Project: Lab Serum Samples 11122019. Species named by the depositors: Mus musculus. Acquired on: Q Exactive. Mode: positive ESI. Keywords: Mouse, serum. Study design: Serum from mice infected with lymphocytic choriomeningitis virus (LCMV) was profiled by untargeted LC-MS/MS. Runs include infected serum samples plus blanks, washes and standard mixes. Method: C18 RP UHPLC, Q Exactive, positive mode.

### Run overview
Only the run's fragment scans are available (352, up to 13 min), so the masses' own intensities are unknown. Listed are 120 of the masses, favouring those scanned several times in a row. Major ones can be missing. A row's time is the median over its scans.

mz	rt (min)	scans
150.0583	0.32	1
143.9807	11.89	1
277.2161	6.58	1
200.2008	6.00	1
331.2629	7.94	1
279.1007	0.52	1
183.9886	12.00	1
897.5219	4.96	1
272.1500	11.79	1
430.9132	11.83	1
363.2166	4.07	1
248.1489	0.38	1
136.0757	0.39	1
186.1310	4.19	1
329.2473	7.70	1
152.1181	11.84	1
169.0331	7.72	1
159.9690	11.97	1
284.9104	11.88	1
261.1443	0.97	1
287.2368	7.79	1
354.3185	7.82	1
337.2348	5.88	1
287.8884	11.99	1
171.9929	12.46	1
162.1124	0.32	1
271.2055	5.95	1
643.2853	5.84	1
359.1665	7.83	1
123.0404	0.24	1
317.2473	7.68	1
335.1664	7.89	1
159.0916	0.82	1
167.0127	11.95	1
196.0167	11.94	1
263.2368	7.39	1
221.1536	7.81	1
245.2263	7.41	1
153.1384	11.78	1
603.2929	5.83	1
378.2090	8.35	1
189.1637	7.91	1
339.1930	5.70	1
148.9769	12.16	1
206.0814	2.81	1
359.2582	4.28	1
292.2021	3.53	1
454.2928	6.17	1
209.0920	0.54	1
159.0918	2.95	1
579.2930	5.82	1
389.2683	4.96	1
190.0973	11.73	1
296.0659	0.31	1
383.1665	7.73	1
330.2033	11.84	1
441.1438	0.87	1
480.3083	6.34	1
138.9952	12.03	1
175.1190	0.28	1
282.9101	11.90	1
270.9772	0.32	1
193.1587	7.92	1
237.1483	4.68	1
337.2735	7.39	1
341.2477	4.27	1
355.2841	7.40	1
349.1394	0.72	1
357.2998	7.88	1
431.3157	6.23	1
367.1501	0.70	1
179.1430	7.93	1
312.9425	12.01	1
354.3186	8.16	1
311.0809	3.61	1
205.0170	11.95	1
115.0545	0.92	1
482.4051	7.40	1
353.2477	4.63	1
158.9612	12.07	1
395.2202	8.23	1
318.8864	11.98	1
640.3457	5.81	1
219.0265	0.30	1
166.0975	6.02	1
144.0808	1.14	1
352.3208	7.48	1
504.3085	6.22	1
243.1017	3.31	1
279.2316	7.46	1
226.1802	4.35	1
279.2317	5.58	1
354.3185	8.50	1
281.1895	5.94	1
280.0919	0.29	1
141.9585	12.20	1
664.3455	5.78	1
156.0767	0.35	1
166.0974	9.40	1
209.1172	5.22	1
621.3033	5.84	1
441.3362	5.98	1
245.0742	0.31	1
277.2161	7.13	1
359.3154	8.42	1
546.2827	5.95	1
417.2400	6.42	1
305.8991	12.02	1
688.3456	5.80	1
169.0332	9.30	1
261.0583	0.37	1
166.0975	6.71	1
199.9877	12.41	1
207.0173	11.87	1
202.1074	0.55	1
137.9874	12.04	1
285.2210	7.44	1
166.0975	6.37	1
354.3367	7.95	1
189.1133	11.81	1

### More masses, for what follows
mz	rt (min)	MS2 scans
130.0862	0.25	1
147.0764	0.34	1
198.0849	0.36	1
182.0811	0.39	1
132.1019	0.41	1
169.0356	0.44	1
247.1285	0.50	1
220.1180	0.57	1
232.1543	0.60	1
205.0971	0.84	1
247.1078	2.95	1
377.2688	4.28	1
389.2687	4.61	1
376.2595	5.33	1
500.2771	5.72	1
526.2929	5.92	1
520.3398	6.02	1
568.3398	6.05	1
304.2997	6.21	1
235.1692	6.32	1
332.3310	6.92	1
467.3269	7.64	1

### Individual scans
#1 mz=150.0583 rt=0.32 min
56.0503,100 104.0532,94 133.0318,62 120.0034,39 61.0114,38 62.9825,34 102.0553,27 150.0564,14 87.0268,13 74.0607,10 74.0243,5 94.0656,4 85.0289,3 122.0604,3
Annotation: [M+H]+, C5H11NO2S, OC(=O)C(N)CCSC, Methionine [level 2]. Belongs to Organic acids and derivatives / Carboxylic acids and derivatives.
Fragment ions: 133.0318: C5H9O2S+ loss of NH3; 104.0532: C4H10NS+ loss of CH2O2; 102.0553: C4H8NO2+ loss of CH4S; 87.0268: C4H7S+ loss of CH5NO2; 85.0289: C4H5O2+; 74.0607: C3H8NO+ loss of C2H4OS; 74.0243: C2H4NO2+ loss of C3H8S; 61.0114: C2H5S+ loss of C3H7NO2; 56.0503: C3H6N+ loss of C2H6O2S

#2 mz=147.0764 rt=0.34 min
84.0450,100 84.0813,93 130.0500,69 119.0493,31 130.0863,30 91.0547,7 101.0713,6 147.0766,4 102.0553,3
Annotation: Best structure, with high confidence: Glutamine, NC(=O)CCC(N)C(=O)O (C5H10N2O3, [M+H]+). (p = 0.95). Likely class: Carboxylic acids and derivatives.
Fragment ions: 147.0766: C5H11N2O3+ (precursor); 130.0500: C5H8NO3+ loss of NH3; 101.0713: C4H9N2O+ loss of CH2O2; 84.0450: C4H6NO+ loss of CH5NO2
Candidates for C5H10N2O3 [M+H]+, with the chance of each: Glutamine, NC(=O)CCC(N)C(=O)O: 95%; other: 5%

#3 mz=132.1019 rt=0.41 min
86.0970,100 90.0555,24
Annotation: Tentatively Leucine, CC(C)CC(N)C(=O)O or a related isomer (C6H13NO2, [M+H]+). (p = 0.55). Likely class: Carboxylic acids and derivatives.
Fragment ions: 90.0555: C3H8NO2+ loss of C3H6; 86.0970: C5H12N+ loss of CH2O2

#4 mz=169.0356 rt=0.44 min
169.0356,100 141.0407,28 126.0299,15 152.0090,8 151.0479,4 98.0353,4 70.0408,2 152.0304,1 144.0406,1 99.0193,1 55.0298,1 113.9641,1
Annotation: Level 2: Uric acid | C5H4N4O3 | [M+H]+ | O=c1[nH]c(=O)c2[nH]c(=O)[nH]c2[nH]1. Belongs to Organoheterocyclic compounds / Imidazopyrimidines.
Fragment ions: 169.0356: C5H5N4O3+ (precursor); 141.0407: C4H5N4O2+ loss of CO; 126.0299: C4H4N3O2+ loss of HNCO; 99.0193: C3H3N2O2+ loss of C2H2N2O; 98.0353: C3H4N3O+ loss of C2HNO2

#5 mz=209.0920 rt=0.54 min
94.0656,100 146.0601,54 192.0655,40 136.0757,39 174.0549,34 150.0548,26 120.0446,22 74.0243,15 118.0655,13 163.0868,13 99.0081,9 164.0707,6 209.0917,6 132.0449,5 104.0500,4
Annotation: Kynurenine, C10H12N2O3, [M+H]+, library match (level 2). SMILES Nc1ccccc1C(=O)CC(N)C(=O)O. (Organic oxygen compounds / Organooxygen compounds).
Fragment ions: 209.0917: C10H13N2O3+ (precursor); 192.0655: C10H10NO3+ loss of NH3; 174.0549: C10H8NO2+ loss of H2O + NH3; 164.0707: C9H10NO2+ loss of CH3NO; 163.0868: C9H11N2O+ loss of CH2O2; 150.0548: C8H8NO2+ loss of C2H5NO; 146.0601: C9H8NO+ loss of CH5NO2; 136.0757: C8H10NO+ from *CC(=O)c1ccccc1N; 132.0449: C8H6NO+ loss of C2H7NO2; 120.0446: C7H6NO+ from *C(=O)c1ccccc1N; 118.0655: C8H8N+ loss of C2H5NO3; 104.0500: C7H6N+; 99.0081: C4H3O3+; 94.0656: C6H8N+ from *c1ccccc1N; 74.0243: C2H4NO2+

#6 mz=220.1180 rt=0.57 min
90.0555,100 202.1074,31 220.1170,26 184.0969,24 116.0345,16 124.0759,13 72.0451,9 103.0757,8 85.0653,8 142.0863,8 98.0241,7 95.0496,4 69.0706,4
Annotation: C9H17NO5, seen as [M+H]+. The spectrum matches pantothenic acid, CC(C)(CO)C(O)C(=O)NCCC(=O)O (MSI level 2). Class: Organooxygen compounds.
Fragment ions: 220.1170: C9H18NO5+ (precursor); 202.1074: C9H16NO4+ loss of H2O; 184.0969: C9H14NO3+ loss of 2 H2O; 142.0863: C7H12NO2+ loss of C2H6O3; 124.0759: C7H10NO+; 116.0345: C4H6NO3+ from *C(=O)NCCC(=O)O; 103.0757: C5H11O2+ from *C(O)C(C)(C)CO; 98.0241: C4H4NO2+; 95.0496: C6H7O+; 90.0555: C3H8NO2+; 85.0653: C5H9O+; 72.0451: C3H6NO+; 69.0706: C5H9+

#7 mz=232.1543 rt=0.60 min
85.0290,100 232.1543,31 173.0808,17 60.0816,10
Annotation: Lipid CAR 4:0 (C11H22NO4, [M]+), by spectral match. (acylcarnitine).
Fragment ions: 232.1543: C11H22NO4+ (precursor); 173.0808: C8H13O4+ loss of C3H9N; 85.0290: C4H5O2+; 60.0816: C3H10N+

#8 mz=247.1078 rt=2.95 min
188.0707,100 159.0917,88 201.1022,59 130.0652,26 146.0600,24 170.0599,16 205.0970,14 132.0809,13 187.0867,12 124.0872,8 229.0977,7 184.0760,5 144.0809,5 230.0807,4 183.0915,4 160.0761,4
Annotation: [M+H]+, C13H14N2O3, CC(=O)NC(Cc1c[nH]c2ccccc12)C(=O)O, N-Acetyltryptophan [level 2]. Compound class: Organic acids and derivatives > Carboxylic acids and derivatives.
Fragment ions: 230.0807: C13H12NO3+ loss of NH3; 229.0977: C13H13N2O2+ loss of H2O; 205.0970: C11H13N2O2+ loss of C2H2O; 201.1022: C12H13N2O+ loss of CH2O2; 188.0707: C11H10NO2+ from *C(Cc1c[nH]c2ccccc12)C(=O)O; 187.0867: C11H11N2O+ loss of C2H4O2; 184.0760: C12H10NO+ loss of CH5NO2; 183.0915: C12H11N2+ loss of CH2O2 + H2O; 170.0599: C11H8NO+ loss of C2H7NO2; 160.0761: C10H10NO+ loss of C3H5NO2; 159.0917: C10H11N2+ tryptophan immonium; 146.0600: C9H8NO+; 144.0809: C10H10N+; 132.0809: C9H10N+ from *Cc1c[nH]c2ccccc12; 130.0652: C9H8N+ indolylmethyl (quinolinium)

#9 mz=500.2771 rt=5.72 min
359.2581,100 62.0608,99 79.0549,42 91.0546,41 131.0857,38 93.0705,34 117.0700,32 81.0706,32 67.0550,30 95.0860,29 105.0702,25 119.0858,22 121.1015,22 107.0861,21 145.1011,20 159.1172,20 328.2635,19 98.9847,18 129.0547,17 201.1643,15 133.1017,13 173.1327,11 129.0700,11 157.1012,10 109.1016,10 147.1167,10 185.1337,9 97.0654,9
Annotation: [M+H]+ of LPE 20:5, C25H42NO7P (rule-based lipid annotation).
Fragment ions: 359.2581: C23H35O3+; 328.2635: C22H34NO+; 201.1643: C15H21+; 185.1337: C14H17+; 173.1327: C13H17+; 159.1172: C12H15+; 157.1012: C12H13+; 147.1167: C11H15+; 145.1011: C11H13+; 133.1017: C10H13+; 131.0857: C10H11+; 129.0700: C10H9+; 129.0547: C6H9O3+; 121.1015: C9H13+; 119.0858: C9H11+; 117.0700: C9H9+; 109.1016: C8H13+; 107.0861: C8H11+; 105.0702: C8H9+; 98.9847: H4O4P+; 97.0654: C6H9O+; 95.0860: C7H11+; 93.0705: C7H9+; 91.0546: C7H7+; 81.0706: C6H9+; 79.0549: C6H7+; 67.0550: C5H7+; 62.0608: C2H8NO+

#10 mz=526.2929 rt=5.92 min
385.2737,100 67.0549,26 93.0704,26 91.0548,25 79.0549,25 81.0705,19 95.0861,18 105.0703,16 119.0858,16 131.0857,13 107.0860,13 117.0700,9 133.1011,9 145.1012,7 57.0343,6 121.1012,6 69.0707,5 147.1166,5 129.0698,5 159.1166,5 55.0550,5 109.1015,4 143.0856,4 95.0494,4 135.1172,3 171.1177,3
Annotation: Lipid: LPE 22:6 (C27H44NO7P, [M+H]+). Double-bond position and branching are not determined.
Fragment ions: 385.2737: C25H37O3+; 159.1166: C12H15+; 147.1166: C11H15+; 145.1012: C11H13+; 133.1011: C10H13+; 131.0857: C10H11+; 129.0698: C10H9+; 121.1012: C9H13+; 119.0858: C9H11+; 117.0700: C9H9+; 109.1015: C8H13+; 107.0860: C8H11+; 105.0703: C8H9+; 95.0861: C7H11+; 93.0704: C7H9+; 91.0548: C7H7+; 81.0705: C6H9+; 79.0549: C6H7+; 69.0707: C5H9+; 67.0549: C5H7+; 57.0343: C3H5O+; 55.0550: C4H7+

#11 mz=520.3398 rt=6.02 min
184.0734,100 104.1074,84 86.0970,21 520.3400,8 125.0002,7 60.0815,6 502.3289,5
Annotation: LPC 18:2, C26H50NO7P, [M+H]+; lysophosphatidylcholine by its class-specific fragments.
Fragment ions: 520.3400: C26H51NO7P+ (precursor); 502.3289: C26H49NO6P+ loss of H2O; 184.0734: C5H15NO4P+; 125.0002: C2H6O4P+; 104.1074: C5H14NO+; 86.0970: C5H12N+; 60.0815: C3H10N+

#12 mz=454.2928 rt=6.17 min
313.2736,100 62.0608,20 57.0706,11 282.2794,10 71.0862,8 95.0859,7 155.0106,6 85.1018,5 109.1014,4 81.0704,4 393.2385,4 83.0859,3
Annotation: lysophosphatidylethanolamine; LPE 16:0; C21H44NO7P; [M+H]+.
Fragment ions: 313.2736: C19H37O3+; 282.2794: C18H36NO+; 155.0106: C3H8O5P+; 109.1014: C8H13+; 95.0859: C7H11+; 85.1018: C6H13+; 71.0862: C5H11+; 62.0608: C2H8NO+; 57.0706: C4H9+

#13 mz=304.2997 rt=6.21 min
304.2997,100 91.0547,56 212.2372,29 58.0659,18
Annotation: [M]+ of C21H38N: Benzododecinium, CCCCCCCCCCCC[N+](C)(C)Cc1ccccc1, or an isomer much like it. (p = 0.97). Likely class: Benzene and substituted derivatives.
Fragment ions: 304.2997: C21H38N+ (precursor); 212.2372: C14H30N+ loss of C7H8; 91.0547: C7H7+; 58.0659: C3H8N+

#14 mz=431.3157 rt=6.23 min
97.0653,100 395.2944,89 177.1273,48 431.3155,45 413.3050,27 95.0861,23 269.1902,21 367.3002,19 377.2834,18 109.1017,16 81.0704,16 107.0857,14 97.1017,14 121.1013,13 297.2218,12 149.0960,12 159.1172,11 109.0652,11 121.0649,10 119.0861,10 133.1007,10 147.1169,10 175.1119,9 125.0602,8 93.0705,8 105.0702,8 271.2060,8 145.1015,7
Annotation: Best structure, with high confidence: CC(CCCC(C)C1CCC2C3C(O)CC4=CC(=O)CCC4(C)C3CCC12C)C(=O)O (C27H42O4, [M+H]+). (p = 0.95). Likely class: Steroids and steroid derivatives.
Fragment ions: 431.3155: C27H43O4+ (precursor); 413.3050: C27H41O3+ loss of H2O; 395.2944: C27H39O2+ loss of 2 H2O; 367.3002: C26H39O+ loss of CH2O2 + H2O; 297.2218: C21H29O+; 271.2060: C19H27O+; 269.1902: C19H25O+; 177.1273: C12H17O+; 175.1119: C12H15O+; 159.1172: C12H15+; 149.0960: C10H13O+; 147.1169: C11H15+; 145.1015: C11H13+; 133.1007: C10H13+; 125.0602: C7H9O2+; 121.1013: C9H13+; 121.0649: C8H9O+; 119.0861: C9H11+; 109.1017: C8H13+; 109.0652: C7H9O+; 107.0857: C8H11+; 105.0702: C8H9+; 97.1017: C7H13+; 97.0653: C6H9O+; 95.0861: C7H11+; 93.0705: C7H9+; 81.0704: C6H9+
Candidates for C27H42O4 [M+H]+, with the chance of each: CC(CCCC(C)C1CCC2C3C(O)CC4=CC(=O)CCC4(C)C3CCC12C)C(=O)O: 95%; other: 5%

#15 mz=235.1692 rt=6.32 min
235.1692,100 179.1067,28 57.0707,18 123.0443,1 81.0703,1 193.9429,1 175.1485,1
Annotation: Likely 3,5-Ditert-butyl-4-hydroxybenzaldehyde, CC(C)(C)c1cc(C=O)cc(C(C)(C)C)c1O (C15H22O2, [M+H]+). (p = 0.88).
Fragment ions: 235.1692: C15H23O2+ (precursor); 179.1067: C11H15O2+ from *c1cc(C=O)cc(C(C)(C)C)c1O; 123.0443: C7H7O2+; 81.0703: C6H9+; 57.0707: C4H9+ from *C(C)(C)C
Candidates for C15H22O2 [M+H]+, with the chance of each: 3,5-Ditert-butyl-4-hydroxybenzaldehyde, CC(C)(C)c1cc(C=O)cc(C(C)(C)C)c1O: 88%; 3,5-Di-tert-butylsalicylaldehyde, CC(C)(C)c1cc(C=O)c(O)c(C(C)(C)C)c1: 6%; other: 6%

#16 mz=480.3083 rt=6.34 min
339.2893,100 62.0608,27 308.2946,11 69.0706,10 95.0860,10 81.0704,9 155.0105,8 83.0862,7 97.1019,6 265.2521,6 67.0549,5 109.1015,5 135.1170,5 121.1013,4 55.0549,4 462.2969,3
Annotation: lysophosphatidylethanolamine; LPE 18:1; C23H46NO7P; [M+H]+.
Fragment ions: 339.2893: C21H39O3+; 308.2946: C20H38NO+; 265.2521: C18H33O+; 155.0105: C3H8O5P+; 135.1170: C10H15+; 121.1013: C9H13+; 109.1015: C8H13+; 97.1019: C7H13+; 95.0860: C7H11+; 83.0862: C6H11+; 81.0704: C6H9+; 69.0706: C5H9+; 67.0549: C5H7+; 62.0608: C2H8NO+

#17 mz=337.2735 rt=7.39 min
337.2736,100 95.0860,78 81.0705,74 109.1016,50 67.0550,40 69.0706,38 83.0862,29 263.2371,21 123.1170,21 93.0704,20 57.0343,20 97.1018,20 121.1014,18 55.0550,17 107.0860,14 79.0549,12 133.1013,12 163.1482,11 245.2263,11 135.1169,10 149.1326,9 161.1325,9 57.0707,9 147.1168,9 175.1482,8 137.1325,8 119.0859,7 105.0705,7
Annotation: [M+H-H2O]+ of MG 18:2, C21H38O4. (p = 0.91).
Fragment ions: 337.2736: C21H37O3+ (precursor); 263.2371: C18H31O+ loss of C3H6O2; 245.2263: C18H29+ loss of C3H8O3; 175.1482: C13H19+; 163.1482: C12H19+; 161.1325: C12H17+; 149.1326: C11H17+; 147.1168: C11H15+; 137.1325: C10H17+; 135.1169: C10H15+; 133.1013: C10H13+; 123.1170: C9H15+; 121.1014: C9H13+; 119.0859: C9H11+; 109.1016: C8H13+; 107.0860: C8H11+; 105.0705: C8H9+; 97.1018: C7H13+; 95.0860: C7H11+; 93.0704: C7H9+; 83.0862: C6H11+; 81.0705: C6H9+; 79.0549: C6H7+; 69.0706: C5H9+; 67.0550: C5H7+; 57.0707: C4H9+; 57.0343: C3H5O+; 55.0550: C4H7+

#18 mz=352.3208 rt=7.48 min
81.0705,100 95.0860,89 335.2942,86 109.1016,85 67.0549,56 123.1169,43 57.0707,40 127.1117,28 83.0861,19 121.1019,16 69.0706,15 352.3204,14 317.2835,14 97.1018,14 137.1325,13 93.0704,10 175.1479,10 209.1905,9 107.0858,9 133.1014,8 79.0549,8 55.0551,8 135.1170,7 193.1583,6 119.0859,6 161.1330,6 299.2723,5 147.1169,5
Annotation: Tentatively the lipid FA 22:3 (C22H38O2, [M+NH4]+). (p = 0.51).
Fragment ions: 352.3204: C22H42NO2+ (precursor); 335.2942: C22H39O2+ loss of NH3; 209.1905: C14H25O+; 193.1583: C13H21O+; 175.1479: C13H19+; 161.1330: C12H17+; 147.1169: C11H15+; 137.1325: C10H17+; 135.1170: C10H15+; 133.1014: C10H13+; 127.1117: C8H15O+; 123.1169: C9H15+; 121.1019: C9H13+; 119.0859: C9H11+; 109.1016: C8H13+; 107.0858: C8H11+; 97.1018: C7H13+; 95.0860: C7H11+; 93.0704: C7H9+; 83.0861: C6H11+; 81.0705: C6H9+; 79.0549: C6H7+; 69.0706: C5H9+; 67.0549: C5H7+; 57.0707: C4H9+; 55.0551: C4H7+

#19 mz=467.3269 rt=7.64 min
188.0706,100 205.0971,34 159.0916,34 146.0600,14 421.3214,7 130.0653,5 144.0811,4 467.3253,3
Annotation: Tentatively the lipid FA 18:2 amide of tryptophan (C29H42N2O3, [M+H]+). (p = 0.69).
Fragment ions: 467.3253: C29H43N2O3+ (precursor); 421.3214: C28H41N2O+ loss of CH2O2; 205.0971: C11H13N2O2+; 188.0706: C11H10NO2+; 159.0916: C10H11N2+; 146.0600: C9H8NO+; 144.0811: C10H10N+; 130.0653: C9H8N+

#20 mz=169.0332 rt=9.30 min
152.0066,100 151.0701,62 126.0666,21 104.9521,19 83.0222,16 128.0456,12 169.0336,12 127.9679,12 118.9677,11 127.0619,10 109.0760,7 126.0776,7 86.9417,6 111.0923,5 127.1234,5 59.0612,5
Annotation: Likely Triuret, NC(=O)NC(=O)NC(N)=O (C3H6N4O3, [M+Na]+).

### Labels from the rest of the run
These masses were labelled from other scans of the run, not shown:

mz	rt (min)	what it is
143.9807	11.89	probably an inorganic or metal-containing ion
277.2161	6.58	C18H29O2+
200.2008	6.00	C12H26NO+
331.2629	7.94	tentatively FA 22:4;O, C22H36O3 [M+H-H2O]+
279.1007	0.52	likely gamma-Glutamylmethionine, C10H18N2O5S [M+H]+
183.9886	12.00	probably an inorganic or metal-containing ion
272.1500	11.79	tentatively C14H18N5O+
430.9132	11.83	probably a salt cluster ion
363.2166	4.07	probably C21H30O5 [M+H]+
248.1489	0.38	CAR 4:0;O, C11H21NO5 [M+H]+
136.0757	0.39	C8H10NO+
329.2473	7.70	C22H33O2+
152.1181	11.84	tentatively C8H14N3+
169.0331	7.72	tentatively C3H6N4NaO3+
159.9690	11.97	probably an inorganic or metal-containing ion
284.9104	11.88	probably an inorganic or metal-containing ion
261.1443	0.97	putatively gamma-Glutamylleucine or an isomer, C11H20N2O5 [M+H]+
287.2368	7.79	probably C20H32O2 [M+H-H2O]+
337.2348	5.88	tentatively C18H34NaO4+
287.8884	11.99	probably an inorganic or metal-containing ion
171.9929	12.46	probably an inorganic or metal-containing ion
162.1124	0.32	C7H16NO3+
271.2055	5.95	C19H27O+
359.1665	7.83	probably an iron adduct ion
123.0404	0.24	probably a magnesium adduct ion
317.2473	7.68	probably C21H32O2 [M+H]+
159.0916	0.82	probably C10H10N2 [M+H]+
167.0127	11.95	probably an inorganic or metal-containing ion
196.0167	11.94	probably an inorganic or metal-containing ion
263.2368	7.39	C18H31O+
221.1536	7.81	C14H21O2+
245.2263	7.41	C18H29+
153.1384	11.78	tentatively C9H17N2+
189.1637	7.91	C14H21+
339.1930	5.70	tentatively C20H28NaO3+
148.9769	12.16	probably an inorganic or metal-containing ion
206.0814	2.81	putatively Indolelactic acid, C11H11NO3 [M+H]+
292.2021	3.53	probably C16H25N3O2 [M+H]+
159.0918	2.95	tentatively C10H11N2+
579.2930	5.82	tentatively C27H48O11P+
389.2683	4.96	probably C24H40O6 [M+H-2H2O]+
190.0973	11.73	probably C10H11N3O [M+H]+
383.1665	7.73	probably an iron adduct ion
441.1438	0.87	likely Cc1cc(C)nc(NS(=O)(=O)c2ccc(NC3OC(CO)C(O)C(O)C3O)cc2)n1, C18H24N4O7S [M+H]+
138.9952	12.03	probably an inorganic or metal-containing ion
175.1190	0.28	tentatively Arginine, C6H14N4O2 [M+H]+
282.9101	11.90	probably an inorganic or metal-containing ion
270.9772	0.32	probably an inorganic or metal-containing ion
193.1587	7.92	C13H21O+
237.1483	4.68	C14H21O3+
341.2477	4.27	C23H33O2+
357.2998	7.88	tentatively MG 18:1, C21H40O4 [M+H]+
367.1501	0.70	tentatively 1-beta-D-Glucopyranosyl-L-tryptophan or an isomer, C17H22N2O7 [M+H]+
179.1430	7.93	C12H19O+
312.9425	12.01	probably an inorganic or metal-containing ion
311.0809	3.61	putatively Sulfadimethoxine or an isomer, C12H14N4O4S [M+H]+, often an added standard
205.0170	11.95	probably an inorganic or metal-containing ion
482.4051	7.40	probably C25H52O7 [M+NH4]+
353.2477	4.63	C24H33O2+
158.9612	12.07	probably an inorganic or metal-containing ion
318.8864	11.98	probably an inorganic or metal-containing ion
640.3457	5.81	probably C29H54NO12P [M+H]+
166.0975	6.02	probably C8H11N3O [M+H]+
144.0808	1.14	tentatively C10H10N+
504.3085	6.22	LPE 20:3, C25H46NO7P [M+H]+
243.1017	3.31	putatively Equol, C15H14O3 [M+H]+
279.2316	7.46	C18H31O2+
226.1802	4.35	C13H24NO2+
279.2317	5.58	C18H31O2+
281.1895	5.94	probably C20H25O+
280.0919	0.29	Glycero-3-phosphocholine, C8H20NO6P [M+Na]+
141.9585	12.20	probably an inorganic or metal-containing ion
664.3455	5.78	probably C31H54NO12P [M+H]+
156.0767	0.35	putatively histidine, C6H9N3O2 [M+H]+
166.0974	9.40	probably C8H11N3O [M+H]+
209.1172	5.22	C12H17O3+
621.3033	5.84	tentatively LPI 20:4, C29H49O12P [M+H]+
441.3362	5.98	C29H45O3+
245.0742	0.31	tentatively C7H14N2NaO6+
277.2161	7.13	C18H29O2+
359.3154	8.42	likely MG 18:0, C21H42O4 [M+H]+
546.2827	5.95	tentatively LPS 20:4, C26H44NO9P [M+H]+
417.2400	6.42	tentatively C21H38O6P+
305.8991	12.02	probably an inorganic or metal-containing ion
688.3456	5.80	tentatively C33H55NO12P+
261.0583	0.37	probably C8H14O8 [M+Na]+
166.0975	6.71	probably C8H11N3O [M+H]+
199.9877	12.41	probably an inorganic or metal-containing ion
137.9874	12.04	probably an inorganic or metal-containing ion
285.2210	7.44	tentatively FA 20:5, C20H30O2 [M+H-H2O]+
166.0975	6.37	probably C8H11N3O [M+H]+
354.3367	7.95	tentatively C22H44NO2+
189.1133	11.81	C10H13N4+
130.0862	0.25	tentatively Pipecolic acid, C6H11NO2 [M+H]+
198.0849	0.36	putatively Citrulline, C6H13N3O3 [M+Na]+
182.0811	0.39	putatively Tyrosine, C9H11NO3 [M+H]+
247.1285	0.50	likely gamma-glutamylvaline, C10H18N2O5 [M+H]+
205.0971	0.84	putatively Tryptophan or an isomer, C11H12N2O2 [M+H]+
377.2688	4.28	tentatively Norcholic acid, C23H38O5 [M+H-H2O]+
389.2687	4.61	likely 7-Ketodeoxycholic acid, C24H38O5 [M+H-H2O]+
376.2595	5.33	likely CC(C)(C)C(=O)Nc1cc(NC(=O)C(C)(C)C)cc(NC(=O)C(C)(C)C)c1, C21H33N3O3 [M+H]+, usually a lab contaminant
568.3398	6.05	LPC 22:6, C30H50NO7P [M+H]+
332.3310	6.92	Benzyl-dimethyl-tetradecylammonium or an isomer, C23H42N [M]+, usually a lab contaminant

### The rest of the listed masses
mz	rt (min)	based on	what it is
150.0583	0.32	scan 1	putatively Methionine, C5H11NO2S [M+H]+
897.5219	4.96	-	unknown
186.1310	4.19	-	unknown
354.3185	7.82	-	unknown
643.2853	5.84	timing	probably [M+Na]+ of the molecule that gives 621.3033 (tentatively LPI 20:4)
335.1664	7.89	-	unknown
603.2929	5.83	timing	probably [M+H-H2O]+ of the molecule that gives 621.3033 (tentatively LPI 20:4)
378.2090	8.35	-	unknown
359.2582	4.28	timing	probably [M+H-2H2O]+ of the molecule that gives 377.2688 (tentatively Norcholic acid)
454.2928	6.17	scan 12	LPE 16:0, C21H44NO7P [M+H]+
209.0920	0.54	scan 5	putatively Kynurenine, C10H12N2O3 [M+H]+
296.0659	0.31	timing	probably [M+K]+ of the molecule that gives 280.0919 (Glycero-3-phosphocholine)
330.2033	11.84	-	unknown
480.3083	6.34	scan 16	LPE 18:1, C23H46NO7P [M+H]+
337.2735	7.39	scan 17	MG 18:2, C21H38O4 [M+H-H2O]+
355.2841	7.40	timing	probably [M+H]+ of the molecule that gives 337.2735 (MG 18:2)
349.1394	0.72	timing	probably [M+H-H2O]+ of the molecule that gives 367.1501 (tentatively 1-beta-D-Glucopyranosyl-L-tryptophan or an isomer)
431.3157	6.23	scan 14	CC(CCCC(C)C1CCC2C3C(O)CC4=CC(=O)CCC4(C)C3CCC12C)C(=O)O, C27H42O4 [M+H]+
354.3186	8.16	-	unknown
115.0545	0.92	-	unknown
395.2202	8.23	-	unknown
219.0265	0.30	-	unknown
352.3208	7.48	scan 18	tentatively FA 22:3, C22H38O2 [M+NH4]+
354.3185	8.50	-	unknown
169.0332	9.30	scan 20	likely Triuret, C3H6N4O3 [M+Na]+
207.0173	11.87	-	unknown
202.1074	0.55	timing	probably [M+H-H2O]+ of the molecule that gives 220.1180 (putatively pantothenic acid)
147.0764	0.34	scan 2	Glutamine, C5H10N2O3 [M+H]+
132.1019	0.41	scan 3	tentatively Leucine or an isomer, C6H13NO2 [M+H]+
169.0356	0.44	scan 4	putatively Uric acid, C5H4N4O3 [M+H]+
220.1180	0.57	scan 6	putatively pantothenic acid, C9H17NO5 [M+H]+
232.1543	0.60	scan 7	putatively CAR 4:0, C11H22NO4 [M]+
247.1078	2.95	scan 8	putatively N-Acetyltryptophan, C13H14N2O3 [M+H]+
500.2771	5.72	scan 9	LPE 20:5, C25H42NO7P [M+H]+
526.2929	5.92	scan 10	LPE 22:6, C27H44NO7P [M+H]+
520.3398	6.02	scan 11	LPC 18:2, C26H50NO7P [M+H]+
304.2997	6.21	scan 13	Benzododecinium or an isomer, C21H38N [M]+, usually a lab contaminant
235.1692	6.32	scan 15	likely 3,5-Ditert-butyl-4-hydroxybenzaldehyde, C15H22O2 [M+H]+, usually a lab contaminant
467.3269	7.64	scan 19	tentatively FA 18:2 amide of tryptophan, C29H42N2O3 [M+H]+

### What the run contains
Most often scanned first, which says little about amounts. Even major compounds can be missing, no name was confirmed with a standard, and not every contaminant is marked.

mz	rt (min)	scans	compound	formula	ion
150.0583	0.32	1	putatively Methionine	C5H11NO2S	[M+H]+
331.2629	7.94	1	tentatively FA 22:4;O	C22H36O3	[M+H-H2O]+
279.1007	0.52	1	likely gamma-Glutamylmethionine	C10H18N2O5S	[M+H]+
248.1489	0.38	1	CAR 4:0;O	C11H21NO5	[M+H]+
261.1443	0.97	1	putatively gamma-Glutamylleucine or an isomer	C11H20N2O5	[M+H]+
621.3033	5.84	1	tentatively LPI 20:4	C29H49O12P	[M+H]+
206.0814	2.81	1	putatively Indolelactic acid	C11H11NO3	[M+H]+
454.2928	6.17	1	LPE 16:0	C21H44NO7P	[M+H]+
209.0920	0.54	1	putatively Kynurenine	C10H12N2O3	[M+H]+
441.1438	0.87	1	likely Cc1cc(C)nc(NS(=O)(=O)c2ccc(NC3OC(CO)C(O)C(O)C3O)cc2)n1	C18H24N4O7S	[M+H]+
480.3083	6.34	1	LPE 18:1	C23H46NO7P	[M+H]+
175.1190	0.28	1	tentatively Arginine	C6H14N4O2	[M+H]+
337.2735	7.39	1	MG 18:2	C21H38O4	[M+H-H2O]+
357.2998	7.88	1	tentatively MG 18:1	C21H40O4	[M+H]+
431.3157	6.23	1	CC(CCCC(C)C1CCC2C3C(O)CC4=CC(=O)CCC4(C)C3CCC12C)C(=O)O	C27H42O4	[M+H]+
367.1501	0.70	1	tentatively 1-beta-D-Glucopyranosyl-L-tryptophan or an isomer	C17H22N2O7	[M+H]+
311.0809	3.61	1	putatively Sulfadimethoxine or an isomer, often an added standard	C12H14N4O4S	[M+H]+
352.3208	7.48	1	tentatively FA 22:3	C22H38O2	[M+NH4]+
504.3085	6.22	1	LPE 20:3	C25H46NO7P	[M+H]+
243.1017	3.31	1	putatively Equol	C15H14O3	[M+H]+
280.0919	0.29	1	Glycero-3-phosphocholine	C8H20NO6P	[M+Na]+
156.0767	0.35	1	putatively histidine	C6H9N3O2	[M+H]+
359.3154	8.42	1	likely MG 18:0	C21H42O4	[M+H]+
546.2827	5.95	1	tentatively LPS 20:4	C26H44NO9P	[M+H]+
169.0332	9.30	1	likely Triuret	C3H6N4O3	[M+Na]+
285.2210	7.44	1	tentatively FA 20:5	C20H30O2	[M+H-H2O]+
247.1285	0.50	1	likely gamma-glutamylvaline	C10H18N2O5	[M+H]+
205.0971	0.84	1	putatively Tryptophan or an isomer	C11H12N2O2	[M+H]+
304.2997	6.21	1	Benzododecinium or an isomer, usually a lab contaminant	C21H38N	[M]+
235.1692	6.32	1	likely 3,5-Ditert-butyl-4-hydroxybenzaldehyde, usually a lab contaminant	C15H22O2	[M+H]+
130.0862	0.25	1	tentatively Pipecolic acid	C6H11NO2	[M+H]+
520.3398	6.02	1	LPC 18:2	C26H50NO7P	[M+H]+
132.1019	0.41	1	tentatively Leucine or an isomer	C6H13NO2	[M+H]+
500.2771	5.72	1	LPE 20:5	C25H42NO7P	[M+H]+
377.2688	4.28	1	tentatively Norcholic acid	C23H38O5	[M+H-H2O]+
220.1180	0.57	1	putatively pantothenic acid	C9H17NO5	[M+H]+
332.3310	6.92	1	Benzyl-dimethyl-tetradecylammonium or an isomer, usually a lab contaminant	C23H42N	[M]+
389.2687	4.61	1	likely 7-Ketodeoxycholic acid	C24H38O5	[M+H-H2O]+
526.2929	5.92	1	LPE 22:6	C27H44NO7P	[M+H]+
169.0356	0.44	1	putatively Uric acid	C5H4N4O3	[M+H]+
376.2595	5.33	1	likely CC(C)(C)C(=O)Nc1cc(NC(=O)C(C)(C)C)cc(NC(=O)C(C)(C)C)c1, usually a lab contaminant	C21H33N3O3	[M+H]+
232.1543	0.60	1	putatively CAR 4:0	C11H22NO4	[M]+
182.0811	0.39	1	putatively Tyrosine	C9H11NO3	[M+H]+
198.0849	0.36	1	putatively Citrulline	C6H13N3O3	[M+Na]+
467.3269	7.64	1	tentatively FA 18:2 amide of tryptophan	C29H42N2O3	[M+H]+
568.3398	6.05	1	LPC 22:6	C30H50NO7P	[M+H]+
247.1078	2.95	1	putatively N-Acetyltryptophan	C13H14N2O3	[M+H]+
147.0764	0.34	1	Glutamine	C5H10N2O3	[M+H]+